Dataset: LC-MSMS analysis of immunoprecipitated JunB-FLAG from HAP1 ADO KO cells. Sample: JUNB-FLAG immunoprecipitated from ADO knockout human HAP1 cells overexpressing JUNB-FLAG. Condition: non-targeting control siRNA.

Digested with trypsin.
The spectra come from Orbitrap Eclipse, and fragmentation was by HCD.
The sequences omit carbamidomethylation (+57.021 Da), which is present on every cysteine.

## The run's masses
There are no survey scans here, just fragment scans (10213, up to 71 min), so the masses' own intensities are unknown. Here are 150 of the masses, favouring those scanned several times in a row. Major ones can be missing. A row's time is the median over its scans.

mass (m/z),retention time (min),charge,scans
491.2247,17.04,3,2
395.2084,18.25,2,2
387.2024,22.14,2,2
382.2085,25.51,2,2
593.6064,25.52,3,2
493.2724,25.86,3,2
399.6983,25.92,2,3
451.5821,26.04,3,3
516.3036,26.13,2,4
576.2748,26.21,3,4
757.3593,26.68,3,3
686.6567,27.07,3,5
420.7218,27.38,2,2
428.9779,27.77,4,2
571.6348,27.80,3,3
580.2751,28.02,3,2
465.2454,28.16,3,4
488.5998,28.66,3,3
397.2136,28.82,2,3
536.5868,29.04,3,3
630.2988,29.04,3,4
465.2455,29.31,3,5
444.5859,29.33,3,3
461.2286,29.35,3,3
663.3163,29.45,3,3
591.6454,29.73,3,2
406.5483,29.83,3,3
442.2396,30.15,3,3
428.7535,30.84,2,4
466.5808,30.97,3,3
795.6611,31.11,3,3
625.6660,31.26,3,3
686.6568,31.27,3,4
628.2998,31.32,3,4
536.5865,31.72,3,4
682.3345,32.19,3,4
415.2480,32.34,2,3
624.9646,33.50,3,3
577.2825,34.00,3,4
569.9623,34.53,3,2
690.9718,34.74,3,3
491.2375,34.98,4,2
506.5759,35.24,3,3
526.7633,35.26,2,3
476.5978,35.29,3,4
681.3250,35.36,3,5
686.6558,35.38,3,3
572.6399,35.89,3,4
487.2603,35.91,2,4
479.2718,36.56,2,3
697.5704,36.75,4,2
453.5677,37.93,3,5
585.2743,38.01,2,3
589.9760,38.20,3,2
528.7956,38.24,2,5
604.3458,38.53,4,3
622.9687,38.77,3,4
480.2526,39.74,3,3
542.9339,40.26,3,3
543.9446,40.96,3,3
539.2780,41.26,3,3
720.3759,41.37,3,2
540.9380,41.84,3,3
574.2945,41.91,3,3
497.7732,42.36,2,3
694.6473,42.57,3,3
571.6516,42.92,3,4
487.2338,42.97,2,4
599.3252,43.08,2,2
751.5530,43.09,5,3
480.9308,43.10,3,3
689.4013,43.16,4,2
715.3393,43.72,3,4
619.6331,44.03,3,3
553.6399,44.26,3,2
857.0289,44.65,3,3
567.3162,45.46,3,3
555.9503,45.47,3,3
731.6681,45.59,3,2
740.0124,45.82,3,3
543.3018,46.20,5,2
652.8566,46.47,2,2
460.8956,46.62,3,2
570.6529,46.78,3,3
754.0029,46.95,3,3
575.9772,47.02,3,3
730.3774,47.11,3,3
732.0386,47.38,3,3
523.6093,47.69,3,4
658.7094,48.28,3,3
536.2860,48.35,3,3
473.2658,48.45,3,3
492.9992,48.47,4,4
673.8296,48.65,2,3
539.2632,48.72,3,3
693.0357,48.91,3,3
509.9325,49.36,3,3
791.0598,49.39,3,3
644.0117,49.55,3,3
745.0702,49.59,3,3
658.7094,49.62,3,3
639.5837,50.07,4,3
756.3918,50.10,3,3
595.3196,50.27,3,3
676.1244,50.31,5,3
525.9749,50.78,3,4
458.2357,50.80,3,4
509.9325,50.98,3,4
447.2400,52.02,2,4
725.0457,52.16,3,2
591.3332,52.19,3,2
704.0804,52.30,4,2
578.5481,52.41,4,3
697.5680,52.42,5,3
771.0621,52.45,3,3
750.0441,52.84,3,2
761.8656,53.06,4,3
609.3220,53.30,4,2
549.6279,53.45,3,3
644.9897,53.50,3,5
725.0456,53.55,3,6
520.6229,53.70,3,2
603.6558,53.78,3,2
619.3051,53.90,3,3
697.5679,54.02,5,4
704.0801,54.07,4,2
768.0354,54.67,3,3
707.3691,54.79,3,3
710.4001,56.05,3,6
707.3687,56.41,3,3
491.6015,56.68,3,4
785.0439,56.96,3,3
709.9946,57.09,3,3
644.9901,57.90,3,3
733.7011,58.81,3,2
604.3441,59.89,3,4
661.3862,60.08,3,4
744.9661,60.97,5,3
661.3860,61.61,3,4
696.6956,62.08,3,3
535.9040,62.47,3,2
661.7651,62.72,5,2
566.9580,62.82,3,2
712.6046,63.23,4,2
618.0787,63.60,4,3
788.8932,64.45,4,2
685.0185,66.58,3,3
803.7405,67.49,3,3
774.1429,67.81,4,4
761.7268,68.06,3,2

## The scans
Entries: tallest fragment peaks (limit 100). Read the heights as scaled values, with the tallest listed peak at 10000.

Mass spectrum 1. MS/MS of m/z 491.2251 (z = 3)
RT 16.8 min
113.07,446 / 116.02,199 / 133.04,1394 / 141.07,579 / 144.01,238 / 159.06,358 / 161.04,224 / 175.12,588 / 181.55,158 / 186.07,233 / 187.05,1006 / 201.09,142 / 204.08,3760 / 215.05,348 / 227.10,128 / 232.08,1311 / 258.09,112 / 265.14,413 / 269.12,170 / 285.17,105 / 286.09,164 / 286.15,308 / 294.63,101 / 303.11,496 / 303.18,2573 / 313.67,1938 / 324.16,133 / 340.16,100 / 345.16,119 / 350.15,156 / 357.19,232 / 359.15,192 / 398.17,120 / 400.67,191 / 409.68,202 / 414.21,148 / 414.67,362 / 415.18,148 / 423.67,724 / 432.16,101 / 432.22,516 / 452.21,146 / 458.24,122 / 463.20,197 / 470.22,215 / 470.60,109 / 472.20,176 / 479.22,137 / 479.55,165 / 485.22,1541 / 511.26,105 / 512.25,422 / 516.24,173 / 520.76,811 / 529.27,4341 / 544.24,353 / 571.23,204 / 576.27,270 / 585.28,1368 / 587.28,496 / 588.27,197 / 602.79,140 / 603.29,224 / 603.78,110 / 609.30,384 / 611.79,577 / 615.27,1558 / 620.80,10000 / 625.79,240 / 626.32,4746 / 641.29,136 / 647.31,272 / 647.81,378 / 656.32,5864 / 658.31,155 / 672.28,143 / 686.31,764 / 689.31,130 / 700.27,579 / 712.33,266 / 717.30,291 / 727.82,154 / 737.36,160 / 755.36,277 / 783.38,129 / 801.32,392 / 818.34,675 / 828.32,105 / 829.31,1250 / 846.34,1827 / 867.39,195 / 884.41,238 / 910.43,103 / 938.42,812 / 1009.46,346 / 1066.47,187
Matches:
1. CAAEREEPPEQR | very high
Fragment assignments: 175.12 -> y1, 303.18 -> y2, 432.22 -> y3, 529.27 -> y4, 265.14 -> y4++, 626.32 -> y5, 313.67 -> y5++, 884.41 -> y7, 520.76 -> y8++, 585.28 -> y9++, 620.80 -> y10++, 656.32 -> y11++, 232.08 -> b2, 303.11 -> b3, 294.63 -> b5++, 717.30 -> b6, 359.15 -> b6++, 846.34 -> b7, 423.67 -> b7++, 472.20 -> b8++, 285.17 -> y2-H2O, 286.15 -> y2-NH3, 414.21 -> y3-H2O, 511.26 -> y4-H2O, 512.25 -> y4-NH3, 609.30 -> y5-NH3, 737.36 -> y6-H2O, 867.39 -> y7-NH3, 576.27 -> y9-H2O++, 611.79 -> y10-H2O++, 647.31 -> y11-H2O++, 571.23 -> b5-NH3, 700.27 -> b6-NH3, 350.15 -> b6-H2O++, 828.32 -> b7-H2O, 829.31 -> b7-NH3, 414.67 -> b7-H2O++, 463.20 -> b8-H2O++, 133.04 -> a1, 204.08 -> a2, 689.31 -> a6, 818.34 -> a7, 485.22 -> parent-H2O+++, 201.09 -> int. AE, 227.10 -> int. EP, 324.16 -> int. EPP, 357.19 -> int. AER, 452.21 -> int. PPEQ, 544.24 -> int. EREE, 647.81 -> y11-H2O++ isotope

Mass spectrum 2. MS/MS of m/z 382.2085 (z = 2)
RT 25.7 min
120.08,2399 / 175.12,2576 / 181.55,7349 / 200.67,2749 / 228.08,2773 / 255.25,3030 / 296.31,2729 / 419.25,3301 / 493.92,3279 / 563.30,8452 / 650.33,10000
Matches:
1. LSSGPFR | very high
Fragment assignments: 175.12 -> y1, 419.25 -> y3, 563.30 -> y5, 650.33 -> y6, 120.08 -> imm. F

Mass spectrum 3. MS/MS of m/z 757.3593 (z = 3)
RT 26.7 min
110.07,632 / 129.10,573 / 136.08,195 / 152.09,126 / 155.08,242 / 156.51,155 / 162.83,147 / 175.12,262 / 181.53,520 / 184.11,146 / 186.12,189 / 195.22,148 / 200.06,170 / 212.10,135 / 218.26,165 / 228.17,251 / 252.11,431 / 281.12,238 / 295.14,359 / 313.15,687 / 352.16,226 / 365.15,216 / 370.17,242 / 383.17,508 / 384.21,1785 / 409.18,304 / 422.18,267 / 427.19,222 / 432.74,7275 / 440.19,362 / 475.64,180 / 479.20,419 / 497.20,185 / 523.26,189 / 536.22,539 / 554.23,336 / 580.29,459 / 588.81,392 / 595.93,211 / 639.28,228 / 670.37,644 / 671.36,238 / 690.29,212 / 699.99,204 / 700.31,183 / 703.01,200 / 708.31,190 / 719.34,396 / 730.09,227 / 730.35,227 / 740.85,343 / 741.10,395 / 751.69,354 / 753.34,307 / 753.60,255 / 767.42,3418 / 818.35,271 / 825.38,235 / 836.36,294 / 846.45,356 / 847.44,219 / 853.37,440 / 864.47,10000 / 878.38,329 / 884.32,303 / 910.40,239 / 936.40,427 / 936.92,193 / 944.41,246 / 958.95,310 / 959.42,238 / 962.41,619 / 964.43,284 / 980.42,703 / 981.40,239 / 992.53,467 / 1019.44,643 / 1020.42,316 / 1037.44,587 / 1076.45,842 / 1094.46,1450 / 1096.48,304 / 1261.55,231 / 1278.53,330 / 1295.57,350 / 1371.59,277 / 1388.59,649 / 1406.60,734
Matches:
1. GGGGPGGGGPGGGSAGGPSQPPGGGGPGIR | high
Fragment assignments: 175.12 -> y1, 670.37 -> y8, 767.42 -> y9, 384.21 -> y9++, 864.47 -> y10, 432.74 -> y10++, 992.53 -> y11, 588.81 -> y13++, 383.17 -> b6, 440.19 -> b7, 554.23 -> b9, 708.31 -> b11, 980.42 -> b15, 1037.44 -> b16, 1094.46 -> b17, 1406.60 -> b20, 847.44 -> y10-NH3, 580.29 -> y13-NH3++, 365.15 -> b6-H2O, 422.18 -> b7-H2O, 479.20 -> b8-H2O, 536.22 -> b9-H2O, 690.29 -> b11-H2O, 962.41 -> b15-H2O, 1019.44 -> b16-H2O, 1076.45 -> b17-H2O, 1388.59 -> b20-H2O, 751.69 -> parent-NH3+++, 155.08 -> int. GP, 212.10 -> int. GGP, 295.14 -> int. PSQ-H2O, 313.15 -> int. PSQ, 370.17 -> int. GPSQ, 427.19 -> int. PGGGSA

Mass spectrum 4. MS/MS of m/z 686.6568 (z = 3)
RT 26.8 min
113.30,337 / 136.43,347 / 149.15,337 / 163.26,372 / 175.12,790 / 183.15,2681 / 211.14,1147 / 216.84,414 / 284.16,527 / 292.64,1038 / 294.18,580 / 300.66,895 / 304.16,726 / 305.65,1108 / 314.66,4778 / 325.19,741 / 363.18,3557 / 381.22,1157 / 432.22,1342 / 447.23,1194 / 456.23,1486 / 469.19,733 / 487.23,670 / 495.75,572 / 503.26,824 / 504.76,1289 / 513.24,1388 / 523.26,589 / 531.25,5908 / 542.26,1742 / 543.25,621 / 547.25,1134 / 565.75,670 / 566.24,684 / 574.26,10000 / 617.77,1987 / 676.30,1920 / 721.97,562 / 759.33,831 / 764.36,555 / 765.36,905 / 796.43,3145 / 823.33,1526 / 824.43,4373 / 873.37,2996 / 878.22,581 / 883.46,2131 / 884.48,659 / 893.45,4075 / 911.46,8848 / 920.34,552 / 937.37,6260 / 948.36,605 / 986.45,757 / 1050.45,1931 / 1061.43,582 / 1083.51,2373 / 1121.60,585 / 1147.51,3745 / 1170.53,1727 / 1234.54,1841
Matches:
1. SRDATPPVSPINM[+15.9949]EDQER | very high
Fragment assignments: 175.12 -> y1, 304.16 -> y2, 432.22 -> y3, 547.25 -> y4, 676.30 -> y5, 823.33 -> y6, 937.37 -> y7, 469.19 -> y7++, 1050.45 -> y8, 1147.51 -> y9, 574.26 -> y9++, 1234.54 -> y10, 617.77 -> y10++, 764.36 -> y13++, 531.25 -> b5, 314.66 -> b6++, 363.18 -> b7++, 824.43 -> b8, 911.46 -> b9, 456.23 -> b9++, 504.76 -> b10++, 1121.60 -> b11, 759.33 -> y6-CH4SO, 873.37 -> y7-CH4SO, 920.34 -> y7-NH3, 986.45 -> y8-CH4SO, 1083.51 -> y9-CH4SO, 542.26 -> y9-CH4SO++, 565.75 -> y9-NH3++, 1170.53 -> y10-CH4SO, 513.24 -> b5-H2O, 305.65 -> b6-H2O++, 893.45 -> b9-H2O, 447.23 -> b9-H2O++, 495.75 -> b10-H2O++, 503.26 -> a5, 796.43 -> a8, 883.46 -> a9, 183.15 -> int. PI-CO, 211.14 -> int. PI, 284.16 -> int. PVS, 294.18 -> int. PPV, 325.19 -> int. PIN, 381.22 -> int. PPVS, 566.24 -> y9-NH3++ isotope

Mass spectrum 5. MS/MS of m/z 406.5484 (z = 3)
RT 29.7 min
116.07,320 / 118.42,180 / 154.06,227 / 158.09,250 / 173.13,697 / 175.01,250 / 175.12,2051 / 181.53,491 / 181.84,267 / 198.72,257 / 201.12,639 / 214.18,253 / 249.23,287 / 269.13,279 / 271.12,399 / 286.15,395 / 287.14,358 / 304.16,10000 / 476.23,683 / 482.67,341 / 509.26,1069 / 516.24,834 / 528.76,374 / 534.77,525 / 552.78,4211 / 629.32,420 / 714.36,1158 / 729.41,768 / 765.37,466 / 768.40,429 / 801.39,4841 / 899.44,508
Matches:
1. ISTMRLPDER | very high
Fragment assignments: 175.12 -> y1, 304.16 -> y2, 516.24 -> y4, 629.32 -> y5, 509.26 -> y8++, 552.78 -> y9++, 201.12 -> b2, 158.09 -> y1-NH3, 286.15 -> y2-H2O, 287.14 -> y2-NH3, 768.40 -> y6-NH3, 899.44 -> y7-NH3, 173.13 -> a2, 476.23 -> int. STMR

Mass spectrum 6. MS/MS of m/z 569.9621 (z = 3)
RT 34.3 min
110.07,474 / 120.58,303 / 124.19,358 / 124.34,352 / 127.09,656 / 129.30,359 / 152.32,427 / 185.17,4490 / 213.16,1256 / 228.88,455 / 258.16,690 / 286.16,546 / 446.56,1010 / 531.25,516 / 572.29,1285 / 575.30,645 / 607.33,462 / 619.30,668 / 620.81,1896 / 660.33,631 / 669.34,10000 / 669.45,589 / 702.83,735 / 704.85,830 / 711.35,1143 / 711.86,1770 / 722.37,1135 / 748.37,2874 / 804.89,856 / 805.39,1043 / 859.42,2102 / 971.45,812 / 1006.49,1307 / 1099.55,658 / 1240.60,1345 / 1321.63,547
Matches:
1. VLSAPPHFHFGQTNR | very high
Fragment assignments: 575.30 -> y5, 722.37 -> y6, 859.42 -> y7, 1006.49 -> y8, 572.29 -> y9++, 1240.60 -> y10, 620.81 -> y10++, 669.34 -> y11++, 704.85 -> y12++, 748.37 -> y13++, 213.16 -> b2, 660.33 -> y11-H2O++, 185.17 -> a2, 110.07 -> imm. H

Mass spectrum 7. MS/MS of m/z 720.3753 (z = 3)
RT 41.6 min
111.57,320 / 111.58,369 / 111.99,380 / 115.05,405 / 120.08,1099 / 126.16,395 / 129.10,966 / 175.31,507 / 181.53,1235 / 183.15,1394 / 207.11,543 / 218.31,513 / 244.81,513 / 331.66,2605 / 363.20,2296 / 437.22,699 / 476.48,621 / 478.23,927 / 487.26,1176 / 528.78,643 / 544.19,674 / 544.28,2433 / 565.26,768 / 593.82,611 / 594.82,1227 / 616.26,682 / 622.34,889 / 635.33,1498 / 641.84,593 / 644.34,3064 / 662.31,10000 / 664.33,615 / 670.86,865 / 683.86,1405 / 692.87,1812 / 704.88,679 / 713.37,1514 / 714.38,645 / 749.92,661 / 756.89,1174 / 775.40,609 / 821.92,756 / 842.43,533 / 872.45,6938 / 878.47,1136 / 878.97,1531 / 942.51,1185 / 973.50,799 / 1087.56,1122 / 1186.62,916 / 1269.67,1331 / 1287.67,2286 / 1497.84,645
Matches:
1. SGMKIGRIEDVTPIPSDSTR | very high
Fragment assignments: 363.20 -> y3, 478.23 -> y4, 565.26 -> y5, 662.31 -> y6, 331.66 -> y6++, 775.40 -> y7, 872.45 -> y8, 973.50 -> y9, 487.26 -> y9++, 821.92 -> y15++, 878.47 -> y16++, 942.51 -> y17++, 1087.56 -> b10, 544.28 -> b10++, 1186.62 -> b11, 593.82 -> b11++, 1287.67 -> b12, 644.34 -> b12++, 692.87 -> b13++, 713.37 -> b7-NH3, 1269.67 -> b12-H2O, 635.33 -> b12-H2O++, 683.86 -> b13-H2O++, 714.38 -> parent-H2O+++, 878.97 -> y16++ isotope

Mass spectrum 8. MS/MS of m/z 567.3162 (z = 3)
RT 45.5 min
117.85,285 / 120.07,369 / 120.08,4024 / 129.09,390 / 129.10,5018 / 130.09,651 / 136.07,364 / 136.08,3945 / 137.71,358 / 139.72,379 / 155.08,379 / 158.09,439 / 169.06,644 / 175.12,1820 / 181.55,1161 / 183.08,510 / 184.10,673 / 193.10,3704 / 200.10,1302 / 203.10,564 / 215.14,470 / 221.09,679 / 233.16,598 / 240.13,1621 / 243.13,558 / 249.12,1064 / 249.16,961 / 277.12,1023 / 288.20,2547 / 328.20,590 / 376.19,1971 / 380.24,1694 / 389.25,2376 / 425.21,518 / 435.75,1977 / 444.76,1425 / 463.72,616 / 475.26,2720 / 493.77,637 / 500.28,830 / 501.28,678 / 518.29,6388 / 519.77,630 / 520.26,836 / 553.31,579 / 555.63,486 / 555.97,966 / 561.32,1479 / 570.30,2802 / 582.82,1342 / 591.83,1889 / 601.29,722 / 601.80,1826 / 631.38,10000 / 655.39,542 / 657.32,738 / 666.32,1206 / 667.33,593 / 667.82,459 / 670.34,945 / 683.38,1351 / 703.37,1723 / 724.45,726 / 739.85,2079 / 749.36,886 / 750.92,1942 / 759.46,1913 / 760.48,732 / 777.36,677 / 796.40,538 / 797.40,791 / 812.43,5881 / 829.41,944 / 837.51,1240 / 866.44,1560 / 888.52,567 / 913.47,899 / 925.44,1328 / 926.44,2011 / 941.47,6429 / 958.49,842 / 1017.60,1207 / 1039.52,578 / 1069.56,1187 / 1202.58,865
Matches:
1. AQVRDLEEKLETLR | very high
Fragment assignments: 175.12 -> y1, 288.20 -> y2, 389.25 -> y3, 518.29 -> y4, 631.38 -> y5, 380.24 -> y6++, 888.52 -> y7, 444.76 -> y7++, 750.92 -> y12++, 200.10 -> b2, 570.30 -> b5, 683.38 -> b6, 812.43 -> b7, 941.47 -> b8, 1069.56 -> b9, 591.83 -> b10++, 158.09 -> y1-NH3, 500.28 -> y4-H2O, 435.75 -> y7-H2O++, 183.08 -> b2-NH3, 582.82 -> b10-H2O++, 655.39 -> a6, 913.47 -> a8, 561.32 -> parent-H2O+++, 215.14 -> int. TL, 243.13 -> int. LE
Probable co-eluting peptide: GYFEYIEENKYSR (3+), giving 221.09 -> b2, 425.21 -> y3, 553.31 -> y4, 796.40 -> y6, 925.44 -> y7

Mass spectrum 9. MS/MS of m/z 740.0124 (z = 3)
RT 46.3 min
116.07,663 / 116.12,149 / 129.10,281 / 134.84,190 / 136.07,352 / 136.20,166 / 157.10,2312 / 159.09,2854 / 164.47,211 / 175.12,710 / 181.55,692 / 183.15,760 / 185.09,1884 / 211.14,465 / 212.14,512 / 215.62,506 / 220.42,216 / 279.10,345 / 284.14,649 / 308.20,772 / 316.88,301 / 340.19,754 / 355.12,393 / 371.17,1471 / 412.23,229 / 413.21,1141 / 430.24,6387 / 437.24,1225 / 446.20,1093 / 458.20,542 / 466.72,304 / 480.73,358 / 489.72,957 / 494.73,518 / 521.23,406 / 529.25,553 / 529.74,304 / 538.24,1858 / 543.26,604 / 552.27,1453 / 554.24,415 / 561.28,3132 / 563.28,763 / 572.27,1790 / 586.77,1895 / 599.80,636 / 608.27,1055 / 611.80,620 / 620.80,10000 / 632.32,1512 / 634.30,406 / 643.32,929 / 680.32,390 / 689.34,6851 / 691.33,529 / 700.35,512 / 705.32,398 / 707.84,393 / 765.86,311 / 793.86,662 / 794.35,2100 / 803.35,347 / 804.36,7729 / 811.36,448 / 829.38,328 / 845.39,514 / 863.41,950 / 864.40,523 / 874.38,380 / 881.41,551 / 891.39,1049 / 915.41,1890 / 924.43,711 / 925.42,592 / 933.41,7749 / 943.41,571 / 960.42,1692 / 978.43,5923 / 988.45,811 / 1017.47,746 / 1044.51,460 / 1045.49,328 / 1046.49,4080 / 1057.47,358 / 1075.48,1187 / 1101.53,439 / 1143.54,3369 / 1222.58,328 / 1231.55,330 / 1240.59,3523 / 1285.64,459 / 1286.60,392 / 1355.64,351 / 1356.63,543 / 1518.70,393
Matches:
1. SPWSNKYDPPLEDGAMPSAR | very high
Fragment assignments: 175.12 -> y1, 430.24 -> y4, 215.62 -> y4++, 561.28 -> y5, 632.32 -> y6, 689.34 -> y7, 804.36 -> y8, 933.41 -> y9, 1046.49 -> y10, 1143.54 -> y11, 572.27 -> y11++, 1240.59 -> y12, 620.80 -> y12++, 1355.64 -> y13, 1518.70 -> y14, 924.43 -> y17++, 1017.47 -> y18++, 185.09 -> b2, 371.17 -> b3, 458.20 -> b4, 700.35 -> b6, 863.41 -> b7, 978.43 -> b8, 489.72 -> b8++, 1075.48 -> b9, 538.24 -> b9++, 586.77 -> b10++, 1285.64 -> b11, 643.32 -> b11++, 707.84 -> b12++, 793.86 -> b14++, 829.38 -> b15++, 943.41 -> b17++, 412.23 -> y4-H2O, 413.21 -> y4-NH3, 915.41 -> y9-H2O, 563.28 -> y11-H2O++, 1222.58 -> y12-H2O, 611.80 -> y12-H2O++, 554.24 -> b5-H2O, 845.39 -> b7-H2O, 960.42 -> b8-H2O, 1057.47 -> b9-H2O, 529.25 -> b9-H2O++, 529.74 -> b9-NH3++, 634.30 -> b11-H2O++, 157.10 -> a2, 183.15 -> int. PL-CO, 211.14 -> int. PL, 279.10 -> int. YD, 284.14 -> int. PW, 308.20 -> int. PPL, 340.19 -> int. PLE, 437.24 -> int. PPLE, 521.23 -> int. NKYD, 552.27 -> int. PPLED, 136.07 -> imm. Y, 159.09 -> imm. W, 1356.63 -> y13 isotope

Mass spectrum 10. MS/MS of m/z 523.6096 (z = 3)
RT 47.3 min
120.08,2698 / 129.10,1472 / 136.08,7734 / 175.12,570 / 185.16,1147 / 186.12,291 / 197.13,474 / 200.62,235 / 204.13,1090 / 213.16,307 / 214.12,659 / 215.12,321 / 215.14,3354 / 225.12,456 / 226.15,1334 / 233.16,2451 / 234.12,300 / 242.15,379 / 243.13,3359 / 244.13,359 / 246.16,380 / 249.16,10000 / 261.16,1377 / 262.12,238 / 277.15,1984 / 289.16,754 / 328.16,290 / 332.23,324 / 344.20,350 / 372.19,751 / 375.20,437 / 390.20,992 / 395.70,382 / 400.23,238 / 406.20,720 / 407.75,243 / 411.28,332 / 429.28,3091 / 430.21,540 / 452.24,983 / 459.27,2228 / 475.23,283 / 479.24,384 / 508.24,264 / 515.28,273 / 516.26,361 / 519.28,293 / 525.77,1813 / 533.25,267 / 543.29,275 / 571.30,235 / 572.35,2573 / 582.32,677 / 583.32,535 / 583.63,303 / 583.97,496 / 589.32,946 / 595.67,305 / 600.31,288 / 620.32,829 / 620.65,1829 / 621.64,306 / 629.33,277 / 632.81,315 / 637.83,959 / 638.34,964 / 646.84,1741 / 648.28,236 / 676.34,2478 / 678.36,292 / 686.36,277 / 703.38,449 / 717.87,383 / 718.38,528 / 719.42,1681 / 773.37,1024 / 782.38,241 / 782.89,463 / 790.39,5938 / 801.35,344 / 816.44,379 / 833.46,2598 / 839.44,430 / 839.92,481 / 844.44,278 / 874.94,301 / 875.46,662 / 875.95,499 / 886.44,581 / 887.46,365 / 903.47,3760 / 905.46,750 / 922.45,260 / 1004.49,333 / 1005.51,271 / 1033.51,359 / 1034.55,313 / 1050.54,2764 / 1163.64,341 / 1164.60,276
Matches:
1. YIELFLNSCPKGK | very high
Fragment assignments: 204.13 -> y2, 332.23 -> y3, 429.28 -> y4, 589.32 -> y5, 676.34 -> y6, 790.39 -> y7, 395.70 -> y7++, 903.47 -> y8, 452.24 -> y8++, 1050.54 -> y9, 525.77 -> y9++, 582.32 -> y10++, 646.84 -> y11++, 703.38 -> y12++, 277.15 -> b2, 406.20 -> b3, 519.28 -> b4, 129.10 -> y1-H2O, 186.12 -> y2-H2O, 773.37 -> y7-NH3, 886.44 -> y8-NH3, 1033.51 -> y9-NH3, 637.83 -> y11-H2O++, 249.16 -> a2, 215.14 -> int. IE-CO, 225.12 -> int. IE-H2O, 226.15 -> int. PK, 233.16 -> int. LF-CO, 243.13 -> int. IE, 261.16 -> int. LF, 372.19 -> int. ELF-H2O, 375.20 -> int. FLN, 390.20 -> int. ELF, 120.08 -> imm. F, 136.08 -> imm. Y, 638.34 -> y11-H2O++ isotope

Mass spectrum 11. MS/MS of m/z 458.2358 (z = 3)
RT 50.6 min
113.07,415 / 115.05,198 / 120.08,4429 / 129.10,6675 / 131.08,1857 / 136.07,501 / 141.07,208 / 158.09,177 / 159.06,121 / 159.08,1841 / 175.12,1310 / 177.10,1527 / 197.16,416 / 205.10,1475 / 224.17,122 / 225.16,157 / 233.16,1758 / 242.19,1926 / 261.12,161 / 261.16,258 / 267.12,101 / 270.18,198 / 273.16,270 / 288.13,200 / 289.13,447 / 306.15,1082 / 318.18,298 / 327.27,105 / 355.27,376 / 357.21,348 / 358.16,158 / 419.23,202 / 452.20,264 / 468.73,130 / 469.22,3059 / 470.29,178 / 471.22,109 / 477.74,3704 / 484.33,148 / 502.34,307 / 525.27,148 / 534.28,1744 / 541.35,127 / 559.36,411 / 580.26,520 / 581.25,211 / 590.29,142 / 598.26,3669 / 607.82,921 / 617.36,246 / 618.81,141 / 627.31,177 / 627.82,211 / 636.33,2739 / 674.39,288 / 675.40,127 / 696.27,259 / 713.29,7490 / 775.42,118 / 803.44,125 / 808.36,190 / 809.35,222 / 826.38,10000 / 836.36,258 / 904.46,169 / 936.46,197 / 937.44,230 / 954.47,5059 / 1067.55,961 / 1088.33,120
Matches:
1. TGFLKIDEYMR | very high
Fragment assignments: 175.12 -> y1, 306.15 -> y2, 469.22 -> y3, 598.26 -> y4, 713.29 -> y5, 826.38 -> y6, 954.47 -> y7, 477.74 -> y7++, 607.82 -> y9++, 636.33 -> y10++, 159.08 -> b2, 419.23 -> b4, 904.46 -> b8, 1067.55 -> b9, 534.28 -> b9++, 158.09 -> y1-NH3, 289.13 -> y2-NH3, 452.20 -> y3-NH3, 580.26 -> y4-H2O, 696.27 -> y5-NH3, 808.36 -> y6-H2O, 809.35 -> y6-NH3, 936.46 -> y7-H2O, 937.44 -> y7-NH3, 468.73 -> y7-H2O++, 627.31 -> y10-H2O++, 627.82 -> y10-NH3++, 141.07 -> b2-H2O, 288.13 -> b3-H2O, 525.27 -> b9-H2O++, 131.08 -> a2, 177.10 -> int. GF-CO, 205.10 -> int. GF, 233.16 -> int. FL-CO, 242.19 -> int. LK, 261.16 -> int. FL, 318.18 -> int. GFL, 355.27 -> int. LKI, 357.21 -> int. KID, 358.16 -> int. IDE, 470.29 -> int. LKID, 502.34 -> int. FLKI, 120.08 -> imm. F, 136.07 -> imm. Y

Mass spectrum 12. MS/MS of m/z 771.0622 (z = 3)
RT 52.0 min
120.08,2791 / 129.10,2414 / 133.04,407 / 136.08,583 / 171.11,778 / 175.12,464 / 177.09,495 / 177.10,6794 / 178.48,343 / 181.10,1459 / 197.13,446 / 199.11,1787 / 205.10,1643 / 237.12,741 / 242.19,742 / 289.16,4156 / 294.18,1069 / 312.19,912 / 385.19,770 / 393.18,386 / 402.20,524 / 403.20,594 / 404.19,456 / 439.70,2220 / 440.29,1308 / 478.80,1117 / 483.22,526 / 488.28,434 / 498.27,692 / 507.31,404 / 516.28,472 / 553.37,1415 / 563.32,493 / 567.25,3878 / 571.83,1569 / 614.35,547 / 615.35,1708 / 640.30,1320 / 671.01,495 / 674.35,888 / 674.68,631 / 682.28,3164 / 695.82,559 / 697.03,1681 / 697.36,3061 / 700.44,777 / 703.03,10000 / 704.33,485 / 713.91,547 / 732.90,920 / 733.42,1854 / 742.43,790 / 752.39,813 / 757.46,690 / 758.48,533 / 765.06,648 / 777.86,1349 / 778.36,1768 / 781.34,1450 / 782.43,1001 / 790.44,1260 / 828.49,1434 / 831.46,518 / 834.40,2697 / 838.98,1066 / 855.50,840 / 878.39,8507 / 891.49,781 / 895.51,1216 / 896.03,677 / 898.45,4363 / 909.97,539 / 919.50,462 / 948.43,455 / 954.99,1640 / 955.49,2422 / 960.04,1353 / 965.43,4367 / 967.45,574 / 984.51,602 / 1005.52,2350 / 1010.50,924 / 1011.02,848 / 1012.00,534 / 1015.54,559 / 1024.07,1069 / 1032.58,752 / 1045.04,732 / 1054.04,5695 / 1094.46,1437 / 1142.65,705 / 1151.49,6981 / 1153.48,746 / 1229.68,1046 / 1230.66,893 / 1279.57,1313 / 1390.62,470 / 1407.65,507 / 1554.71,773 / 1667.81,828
Matches:
1. GFPTIKIFQKGESPVDYDGGR | very high
Fragment assignments: 175.12 -> y1, 289.16 -> y3, 404.19 -> y4, 567.25 -> y5, 682.28 -> y6, 781.34 -> y7, 878.39 -> y8, 439.70 -> y8++, 965.43 -> y9, 483.22 -> y9++, 1094.46 -> y10, 1151.49 -> y11, 640.30 -> y12++, 1407.65 -> y13, 704.33 -> y13++, 1554.71 -> y14, 777.86 -> y14++, 1667.81 -> y15, 834.40 -> y15++, 898.45 -> y16++, 954.99 -> y17++, 1005.52 -> y18++, 1054.04 -> y19++, 703.03 -> y19+++, 205.10 -> b2, 403.20 -> b4, 516.28 -> b5, 757.46 -> b7, 1032.58 -> b9, 1012.00 -> b18++, 1390.62 -> y13-NH3, 695.82 -> y13-NH3++, 1045.04 -> y19-H2O++, 385.19 -> b4-H2O, 498.27 -> b5-H2O, 177.10 -> a2, 765.06 -> parent-H2O+++, 171.11 -> int. PT-CO, 181.10 -> int. PT-H2O, 197.13 -> int. PV, 199.11 -> int. PT, 242.19 -> int. IK, 294.18 -> int. PTI-H2O, 312.19 -> int. PTI, 402.20 -> int. KGES, 440.29 -> int. PTIK, 553.37 -> int. PTIKI, 700.44 -> int. PTIKIF, 120.08 -> imm. F, 136.08 -> imm. Y, 778.36 -> y14++ isotope, 955.49 -> y17++ isotope

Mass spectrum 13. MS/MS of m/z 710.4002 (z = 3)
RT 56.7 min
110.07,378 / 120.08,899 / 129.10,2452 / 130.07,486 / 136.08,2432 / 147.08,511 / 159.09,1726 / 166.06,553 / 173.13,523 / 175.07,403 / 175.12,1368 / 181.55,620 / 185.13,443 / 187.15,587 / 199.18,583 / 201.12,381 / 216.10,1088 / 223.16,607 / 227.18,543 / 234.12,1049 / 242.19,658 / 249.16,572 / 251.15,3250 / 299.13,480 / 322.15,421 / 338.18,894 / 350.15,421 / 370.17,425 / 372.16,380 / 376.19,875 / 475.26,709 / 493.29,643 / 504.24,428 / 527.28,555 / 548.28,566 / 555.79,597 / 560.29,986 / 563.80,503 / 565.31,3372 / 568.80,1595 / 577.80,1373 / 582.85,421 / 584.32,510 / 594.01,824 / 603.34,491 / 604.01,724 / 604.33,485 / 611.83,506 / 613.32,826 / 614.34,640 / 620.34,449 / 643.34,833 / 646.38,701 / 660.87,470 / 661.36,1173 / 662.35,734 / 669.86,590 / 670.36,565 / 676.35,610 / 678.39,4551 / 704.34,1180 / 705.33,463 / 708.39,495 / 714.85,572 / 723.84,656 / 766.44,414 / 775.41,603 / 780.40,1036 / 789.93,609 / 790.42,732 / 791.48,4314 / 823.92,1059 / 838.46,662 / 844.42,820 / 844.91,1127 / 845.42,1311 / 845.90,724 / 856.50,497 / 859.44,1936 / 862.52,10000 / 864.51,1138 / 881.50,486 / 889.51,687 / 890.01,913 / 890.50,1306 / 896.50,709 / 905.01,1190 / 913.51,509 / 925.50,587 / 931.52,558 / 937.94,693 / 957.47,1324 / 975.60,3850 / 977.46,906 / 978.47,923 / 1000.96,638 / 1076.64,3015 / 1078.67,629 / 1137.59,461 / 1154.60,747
Matches:
1. LHNKPTFSQTIALLNIYR | very high
Fragment assignments: 175.12 -> y1, 338.18 -> y2, 565.31 -> y4, 678.39 -> y5, 791.48 -> y6, 862.52 -> y7, 975.60 -> y8, 1076.64 -> y9, 646.38 -> y11++, 251.15 -> b2, 493.29 -> b4, 838.46 -> b7, 925.50 -> b8, 527.28 -> b9++, 1154.60 -> b10, 577.80 -> b10++, 669.86 -> b12++, 548.28 -> y4-NH3, 931.52 -> y16-NH3++, 568.80 -> b10-H2O++, 660.87 -> b12-H2O++, 223.16 -> a2, 185.13 -> int. IA, 216.10 -> int. SQ, 227.18 -> int. LL, 110.07 -> imm. H, 120.08 -> imm. F, 136.08 -> imm. Y

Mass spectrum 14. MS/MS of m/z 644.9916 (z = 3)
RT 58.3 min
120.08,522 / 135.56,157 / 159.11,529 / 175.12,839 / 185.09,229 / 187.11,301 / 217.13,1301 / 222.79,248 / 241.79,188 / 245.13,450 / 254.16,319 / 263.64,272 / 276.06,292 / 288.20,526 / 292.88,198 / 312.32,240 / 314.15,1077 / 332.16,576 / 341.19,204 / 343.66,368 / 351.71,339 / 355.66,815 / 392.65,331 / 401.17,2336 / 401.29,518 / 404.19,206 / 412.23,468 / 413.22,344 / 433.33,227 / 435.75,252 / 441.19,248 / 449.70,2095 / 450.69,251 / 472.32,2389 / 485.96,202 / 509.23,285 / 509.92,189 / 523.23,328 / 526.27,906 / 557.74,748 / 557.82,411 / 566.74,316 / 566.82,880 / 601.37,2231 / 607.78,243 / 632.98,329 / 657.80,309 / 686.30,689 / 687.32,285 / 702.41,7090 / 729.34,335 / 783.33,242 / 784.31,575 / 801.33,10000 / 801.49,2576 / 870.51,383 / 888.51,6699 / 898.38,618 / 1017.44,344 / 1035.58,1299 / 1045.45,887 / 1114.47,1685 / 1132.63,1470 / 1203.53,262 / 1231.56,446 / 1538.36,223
Matches:
1. RPSANCDPFSVTEALIR | very high
Fragment assignments: 175.12 -> y1, 288.20 -> y2, 401.29 -> y3, 472.32 -> y4, 601.37 -> y5, 702.41 -> y6, 351.71 -> y6++, 801.49 -> y7, 888.51 -> y8, 1035.58 -> y9, 1132.63 -> y10, 566.82 -> y10++, 254.16 -> b2, 341.19 -> b3, 412.23 -> b4, 526.27 -> b5, 263.64 -> b5++, 686.30 -> b6, 343.66 -> b6++, 801.33 -> b7, 401.17 -> b7++, 898.38 -> b8, 449.70 -> b8++, 1045.45 -> b9, 523.23 -> b9++, 566.74 -> b10++, 1231.56 -> b11, 870.51 -> y8-H2O, 435.75 -> y8-H2O++, 557.82 -> y10-H2O++, 783.33 -> b7-H2O, 784.31 -> b7-NH3, 392.65 -> b7-NH3++, 441.19 -> b8-NH3++, 1114.47 -> b10-H2O, 557.74 -> b10-H2O++, 657.80 -> b12-H2O++, 159.11 -> int. SV-CO, 185.09 -> int. PS, 187.11 -> int. SV, 217.13 -> int. PF-CO, 245.13 -> int. PF, 276.06 -> int. CD, 314.15 -> int. PFS-H2O, 332.16 -> int. PFS, 120.08 -> imm. F

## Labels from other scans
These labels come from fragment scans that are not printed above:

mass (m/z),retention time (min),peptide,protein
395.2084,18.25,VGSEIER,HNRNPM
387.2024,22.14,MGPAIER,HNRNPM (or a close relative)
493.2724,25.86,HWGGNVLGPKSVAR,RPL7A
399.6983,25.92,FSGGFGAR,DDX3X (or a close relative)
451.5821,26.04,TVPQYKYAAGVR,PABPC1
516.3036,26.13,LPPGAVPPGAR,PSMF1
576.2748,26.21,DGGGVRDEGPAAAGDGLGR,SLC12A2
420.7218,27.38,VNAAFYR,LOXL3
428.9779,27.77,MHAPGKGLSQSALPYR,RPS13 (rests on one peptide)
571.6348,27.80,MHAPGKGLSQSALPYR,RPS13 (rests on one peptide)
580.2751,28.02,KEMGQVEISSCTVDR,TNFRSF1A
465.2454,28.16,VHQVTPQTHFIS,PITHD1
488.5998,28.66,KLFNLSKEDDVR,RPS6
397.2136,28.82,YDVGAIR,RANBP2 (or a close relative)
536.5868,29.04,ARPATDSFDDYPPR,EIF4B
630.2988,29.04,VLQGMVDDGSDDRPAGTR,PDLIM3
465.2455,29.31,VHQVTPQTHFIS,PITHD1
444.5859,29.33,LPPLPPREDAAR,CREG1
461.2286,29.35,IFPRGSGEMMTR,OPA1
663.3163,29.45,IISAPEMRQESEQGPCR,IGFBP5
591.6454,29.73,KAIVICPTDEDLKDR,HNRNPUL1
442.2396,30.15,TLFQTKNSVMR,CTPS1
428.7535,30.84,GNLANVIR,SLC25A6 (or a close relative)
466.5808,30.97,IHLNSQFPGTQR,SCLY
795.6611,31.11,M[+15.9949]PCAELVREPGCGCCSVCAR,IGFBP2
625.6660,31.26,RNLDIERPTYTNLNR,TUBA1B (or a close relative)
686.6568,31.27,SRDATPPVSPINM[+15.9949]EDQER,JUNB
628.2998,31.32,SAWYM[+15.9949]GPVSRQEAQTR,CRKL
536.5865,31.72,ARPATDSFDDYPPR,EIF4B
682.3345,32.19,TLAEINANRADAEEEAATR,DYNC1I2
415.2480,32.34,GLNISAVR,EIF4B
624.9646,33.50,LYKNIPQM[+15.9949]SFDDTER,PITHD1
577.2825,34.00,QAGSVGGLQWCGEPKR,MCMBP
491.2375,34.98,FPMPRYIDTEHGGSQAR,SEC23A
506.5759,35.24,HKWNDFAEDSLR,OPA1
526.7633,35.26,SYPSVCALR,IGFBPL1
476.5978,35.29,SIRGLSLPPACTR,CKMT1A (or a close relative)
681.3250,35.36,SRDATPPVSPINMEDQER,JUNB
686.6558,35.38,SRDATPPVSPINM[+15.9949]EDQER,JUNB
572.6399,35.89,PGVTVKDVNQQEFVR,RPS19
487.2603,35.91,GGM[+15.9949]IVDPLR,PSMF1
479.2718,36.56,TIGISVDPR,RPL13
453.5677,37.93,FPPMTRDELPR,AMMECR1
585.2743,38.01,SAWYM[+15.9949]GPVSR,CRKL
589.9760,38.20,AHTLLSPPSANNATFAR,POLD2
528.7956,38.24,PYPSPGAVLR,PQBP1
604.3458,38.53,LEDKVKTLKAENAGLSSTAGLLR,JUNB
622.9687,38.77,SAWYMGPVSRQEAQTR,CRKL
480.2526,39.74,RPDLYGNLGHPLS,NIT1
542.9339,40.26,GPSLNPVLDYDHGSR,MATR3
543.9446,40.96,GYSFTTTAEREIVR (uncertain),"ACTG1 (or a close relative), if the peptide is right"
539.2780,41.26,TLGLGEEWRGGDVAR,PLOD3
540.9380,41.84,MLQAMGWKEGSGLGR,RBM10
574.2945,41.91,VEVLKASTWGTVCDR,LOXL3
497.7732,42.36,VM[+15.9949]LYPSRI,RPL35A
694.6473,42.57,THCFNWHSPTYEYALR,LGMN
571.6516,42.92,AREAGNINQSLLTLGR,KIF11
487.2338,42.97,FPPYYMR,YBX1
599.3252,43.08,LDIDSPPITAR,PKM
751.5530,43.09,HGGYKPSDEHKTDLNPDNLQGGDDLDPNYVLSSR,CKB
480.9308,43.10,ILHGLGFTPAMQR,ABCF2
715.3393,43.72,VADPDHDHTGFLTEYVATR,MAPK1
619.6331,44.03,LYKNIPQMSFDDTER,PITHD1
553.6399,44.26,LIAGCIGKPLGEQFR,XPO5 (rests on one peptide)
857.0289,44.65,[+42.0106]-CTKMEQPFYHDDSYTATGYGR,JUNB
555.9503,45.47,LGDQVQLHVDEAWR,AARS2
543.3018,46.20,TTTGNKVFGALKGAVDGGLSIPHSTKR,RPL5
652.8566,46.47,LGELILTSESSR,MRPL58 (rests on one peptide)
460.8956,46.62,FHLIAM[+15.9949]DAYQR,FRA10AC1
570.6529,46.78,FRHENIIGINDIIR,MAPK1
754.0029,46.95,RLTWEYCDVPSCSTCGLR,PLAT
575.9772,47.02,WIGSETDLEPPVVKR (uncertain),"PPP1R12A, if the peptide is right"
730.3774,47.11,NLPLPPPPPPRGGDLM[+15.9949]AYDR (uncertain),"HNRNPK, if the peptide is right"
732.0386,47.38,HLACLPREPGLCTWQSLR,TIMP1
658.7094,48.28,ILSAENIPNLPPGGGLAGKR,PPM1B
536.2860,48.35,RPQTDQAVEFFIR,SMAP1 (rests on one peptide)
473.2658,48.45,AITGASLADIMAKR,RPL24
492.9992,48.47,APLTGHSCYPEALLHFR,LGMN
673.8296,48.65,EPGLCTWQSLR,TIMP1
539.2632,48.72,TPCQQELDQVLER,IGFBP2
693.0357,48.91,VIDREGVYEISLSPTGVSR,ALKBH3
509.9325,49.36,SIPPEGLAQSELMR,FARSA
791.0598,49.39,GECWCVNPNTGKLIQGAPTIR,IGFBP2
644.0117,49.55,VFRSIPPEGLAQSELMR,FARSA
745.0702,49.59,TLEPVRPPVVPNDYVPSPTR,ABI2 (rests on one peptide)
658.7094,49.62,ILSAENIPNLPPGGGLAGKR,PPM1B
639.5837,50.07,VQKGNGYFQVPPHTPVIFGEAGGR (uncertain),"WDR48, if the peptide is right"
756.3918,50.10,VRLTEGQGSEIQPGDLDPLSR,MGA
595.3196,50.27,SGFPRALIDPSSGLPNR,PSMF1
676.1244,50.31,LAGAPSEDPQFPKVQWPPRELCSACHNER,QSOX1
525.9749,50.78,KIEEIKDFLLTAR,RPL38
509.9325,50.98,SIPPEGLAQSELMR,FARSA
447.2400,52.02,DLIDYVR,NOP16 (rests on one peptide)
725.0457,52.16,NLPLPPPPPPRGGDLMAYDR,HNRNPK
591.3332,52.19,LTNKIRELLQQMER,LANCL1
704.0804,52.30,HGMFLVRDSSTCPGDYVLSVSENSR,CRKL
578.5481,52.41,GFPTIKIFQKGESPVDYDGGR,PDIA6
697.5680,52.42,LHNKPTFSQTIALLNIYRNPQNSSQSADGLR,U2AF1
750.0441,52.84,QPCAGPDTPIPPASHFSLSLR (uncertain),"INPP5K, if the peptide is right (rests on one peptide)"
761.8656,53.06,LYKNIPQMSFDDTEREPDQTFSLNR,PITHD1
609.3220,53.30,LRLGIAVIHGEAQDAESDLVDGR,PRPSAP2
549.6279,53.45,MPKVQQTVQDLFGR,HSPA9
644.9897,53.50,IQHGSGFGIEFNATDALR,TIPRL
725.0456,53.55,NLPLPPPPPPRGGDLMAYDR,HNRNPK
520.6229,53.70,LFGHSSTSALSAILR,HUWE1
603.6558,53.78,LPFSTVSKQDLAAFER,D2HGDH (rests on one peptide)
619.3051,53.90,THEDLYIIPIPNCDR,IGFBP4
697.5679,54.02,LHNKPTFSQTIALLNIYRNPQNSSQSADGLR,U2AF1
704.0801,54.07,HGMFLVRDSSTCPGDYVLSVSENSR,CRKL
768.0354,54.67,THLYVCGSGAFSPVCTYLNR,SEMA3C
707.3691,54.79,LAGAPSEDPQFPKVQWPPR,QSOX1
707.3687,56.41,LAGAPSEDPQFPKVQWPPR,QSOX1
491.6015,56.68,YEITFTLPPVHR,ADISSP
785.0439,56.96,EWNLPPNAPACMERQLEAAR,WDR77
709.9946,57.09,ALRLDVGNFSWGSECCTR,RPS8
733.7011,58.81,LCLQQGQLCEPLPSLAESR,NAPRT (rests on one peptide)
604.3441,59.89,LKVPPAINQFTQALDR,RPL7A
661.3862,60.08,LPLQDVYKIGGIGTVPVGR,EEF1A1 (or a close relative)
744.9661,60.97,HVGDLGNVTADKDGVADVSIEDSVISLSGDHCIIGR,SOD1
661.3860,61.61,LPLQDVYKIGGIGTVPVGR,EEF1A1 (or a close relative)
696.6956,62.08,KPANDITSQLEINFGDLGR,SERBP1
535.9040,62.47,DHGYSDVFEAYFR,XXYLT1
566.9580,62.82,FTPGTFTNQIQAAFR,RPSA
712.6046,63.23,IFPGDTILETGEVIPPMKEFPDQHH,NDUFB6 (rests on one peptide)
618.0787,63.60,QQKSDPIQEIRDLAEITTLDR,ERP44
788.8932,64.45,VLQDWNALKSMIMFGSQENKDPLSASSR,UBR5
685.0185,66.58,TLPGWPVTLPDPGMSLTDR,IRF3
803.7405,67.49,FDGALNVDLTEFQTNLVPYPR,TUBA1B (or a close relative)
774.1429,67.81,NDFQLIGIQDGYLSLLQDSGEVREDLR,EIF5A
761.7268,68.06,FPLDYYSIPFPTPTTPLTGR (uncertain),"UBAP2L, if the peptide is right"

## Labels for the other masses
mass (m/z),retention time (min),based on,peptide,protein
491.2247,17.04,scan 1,CAAEREEPPEQR,PITHD1
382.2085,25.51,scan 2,LSSGPFR,DNMT1
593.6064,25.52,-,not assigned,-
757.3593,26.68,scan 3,GGGGPGGGGPGGGSAGGPSQPPGGGGPGIR,KHSRP
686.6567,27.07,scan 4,SRDATPPVSPINM[+15.9949]EDQER,JUNB
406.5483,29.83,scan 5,ISTMRLPDER,IGFBP2
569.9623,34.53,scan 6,VLSAPPHFHFGQTNR,EEF1G
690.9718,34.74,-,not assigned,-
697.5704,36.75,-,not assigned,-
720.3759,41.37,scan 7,SGMKIGRIEDVTPIPSDSTR,RPS14
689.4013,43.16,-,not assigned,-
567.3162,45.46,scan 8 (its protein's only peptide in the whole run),AQVRDLEEKLETLR,DCTN1 (rests on one peptide)
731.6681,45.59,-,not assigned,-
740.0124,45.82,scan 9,SPWSNKYDPPLEDGAMPSAR,CAPZB
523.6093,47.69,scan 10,YIELFLNSCPKGK,GRSF1
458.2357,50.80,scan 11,TGFLKIDEYMR,PPM1B
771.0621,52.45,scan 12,GFPTIKIFQKGESPVDYDGGR,PDIA6
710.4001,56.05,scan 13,LHNKPTFSQTIALLNIYR,U2AF1
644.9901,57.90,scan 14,RPSANCDPFSVTEALIR,GLUL
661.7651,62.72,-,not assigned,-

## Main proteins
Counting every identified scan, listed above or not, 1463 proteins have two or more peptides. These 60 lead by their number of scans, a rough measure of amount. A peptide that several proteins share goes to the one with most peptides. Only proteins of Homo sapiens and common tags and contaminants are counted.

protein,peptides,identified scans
"Probable non-functional immunoglobulin kappa variable 2D-24 (IGKV2D-24, A0A075B6R9)",5,115
"Splicing factor U2AF 35 kDa subunit (U2AF1, Q01081)",4,94
"Insulin-like growth factor-binding protein 2 (IGFBP2, P18065)",16,80
"Heterogeneous nuclear ribonucleoprotein M (HNRNPM, P52272)",40,65
"Crk-like protein (CRKL, P46109)",16,59
"Eukaryotic translation initiation factor 4B (EIF4B, P23588)",30,57
"PITH domain-containing protein 1 (PITHD1, Q9GZP4)",17,48
"Desmoplakin (DSP, P15924)",40,47
"Transcription factor JunB (JUNB, P17275)",9,44
"Protein phosphatase 1B (PPM1B, O75688)",20,42
"Serine/arginine repetitive matrix protein 2 (SRRM2, Q9UQ35)",30,37
"Lysyl oxidase homolog 3 (LOXL3, P58215)",19,31
"RNA-binding protein 10 (RBM10, P98175)",18,30
"Proteasome inhibitor PI31 subunit (PSMF1, Q92530)",6,30
"Filamin-A (FLNA, P21333)",22,29
"Fatty acid synthase (FASN, P49327)",23,28
"DNA replication licensing factor MCM3 (MCM3, P25205)",19,28
"Phenylalanine--tRNA ligase alpha subunit (FARSA, Q9Y285)",11,27
"Legumain (LGMN, Q99538)",11,26
"Creatine kinase B-type (CKB, P12277)",10,26
"Sulfhydryl oxidase 1 (QSOX1, O00391)",12,25
"Dynamin-like GTPase OPA1, mitochondrial (OPA1, O60313)",18,24
"Heterogeneous nuclear ribonucleoprotein H (HNRNPH1, P31943)",13,24
"Heterogeneous nuclear ribonucleoprotein K (HNRNPK, P61978)",11,24
"SLAIN motif-containing protein 2 (SLAIN2, Q9P270)",17,23
"Tubulin alpha-1B chain (TUBA1B, P68363) (or a close relative)",13,23
"Y-box-binding protein 1 (YBX1, P67809)",9,23
"F-actin-capping protein subunit beta (CAPZB, P47756)",8,22
"CTP synthase 1 (CTPS1, P17812)",11,21
"ELAV-like protein 1 (ELAVL1, Q15717)",10,21
"Peroxiredoxin-1 (PRDX1, Q06830)",7,21
"Spectrin beta chain, non-erythrocytic 1 (SPTBN1, Q01082)",19,20
"Creatine kinase U-type, mitochondrial (CKMT1A, P12532)",13,20
"Lamina-associated polypeptide 2, isoforms beta/gamma (TMPO, P42167)",13,20
"Tyrosine-protein phosphatase non-receptor type 11 (PTPN11, Q06124)",13,20
"Endoplasmic reticulum resident protein 44 (ERP44, Q9BS26)",8,20
"CCHC-type zinc finger nucleic acid binding protein (CNBP, P62633)",8,20
"Macrophage migration inhibitory factor (MIF, P14174)",4,20
"Heterogeneous nuclear ribonucleoprotein F (HNRNPF, P52597)",15,19
"Tissue-type plasminogen activator (PLAT, P00750)",12,19
"Polypeptide N-acetylgalactosaminyltransferase 2 (GALNT2, Q10471)",14,18
"Polyadenylate-binding protein 1 (PABPC1, P11940)",12,18
"Kinesin-like protein KIF11 (KIF11, P52732)",12,18
"Interferon regulatory factor 3 (IRF3, Q14653)",11,18
"Small ribosomal subunit protein eS28 (RPS28, P62857)",9,18
"Solute carrier family 12 member 2 (SLC12A2, P55011)",8,18
"Actin, cytoplasmic 2 (ACTG1, P63261)",6,18
"Spectrin alpha chain, non-erythrocytic 1 (SPTAN1, Q13813)",16,17
"Far upstream element-binding protein 2 (KHSRP, Q92945)",15,17
"RNA-binding protein 6 (RBM6, P78332)",15,17
"C-1-tetrahydrofolate synthase, cytoplasmic (MTHFD1, P11586)",15,17
"ATPase family AAA domain-containing protein 3A (ATAD3A, Q9NVI7)",14,17
"TGF-beta-activated kinase 1 and MAP3K7-binding protein 3 (TAB3, Q8N5C8)",13,17
"Progranulin (GRN, P28799)",12,17
"Microtubule-associated protein 1B (MAP1B, P46821)",11,17
"Large ribosomal subunit protein eL13 (RPL13, P26373)",11,17
"PDZ and LIM domain protein 3 (PDLIM3, Q53GG5)",9,17
"Large ribosomal subunit protein eL36 (RPL36, Q9Y3U8)",8,17
"Mitogen-activated protein kinase 1 (MAPK1, P28482)",8,17
"Small ribosomal subunit protein eS21 (RPS21, P63220)",7,17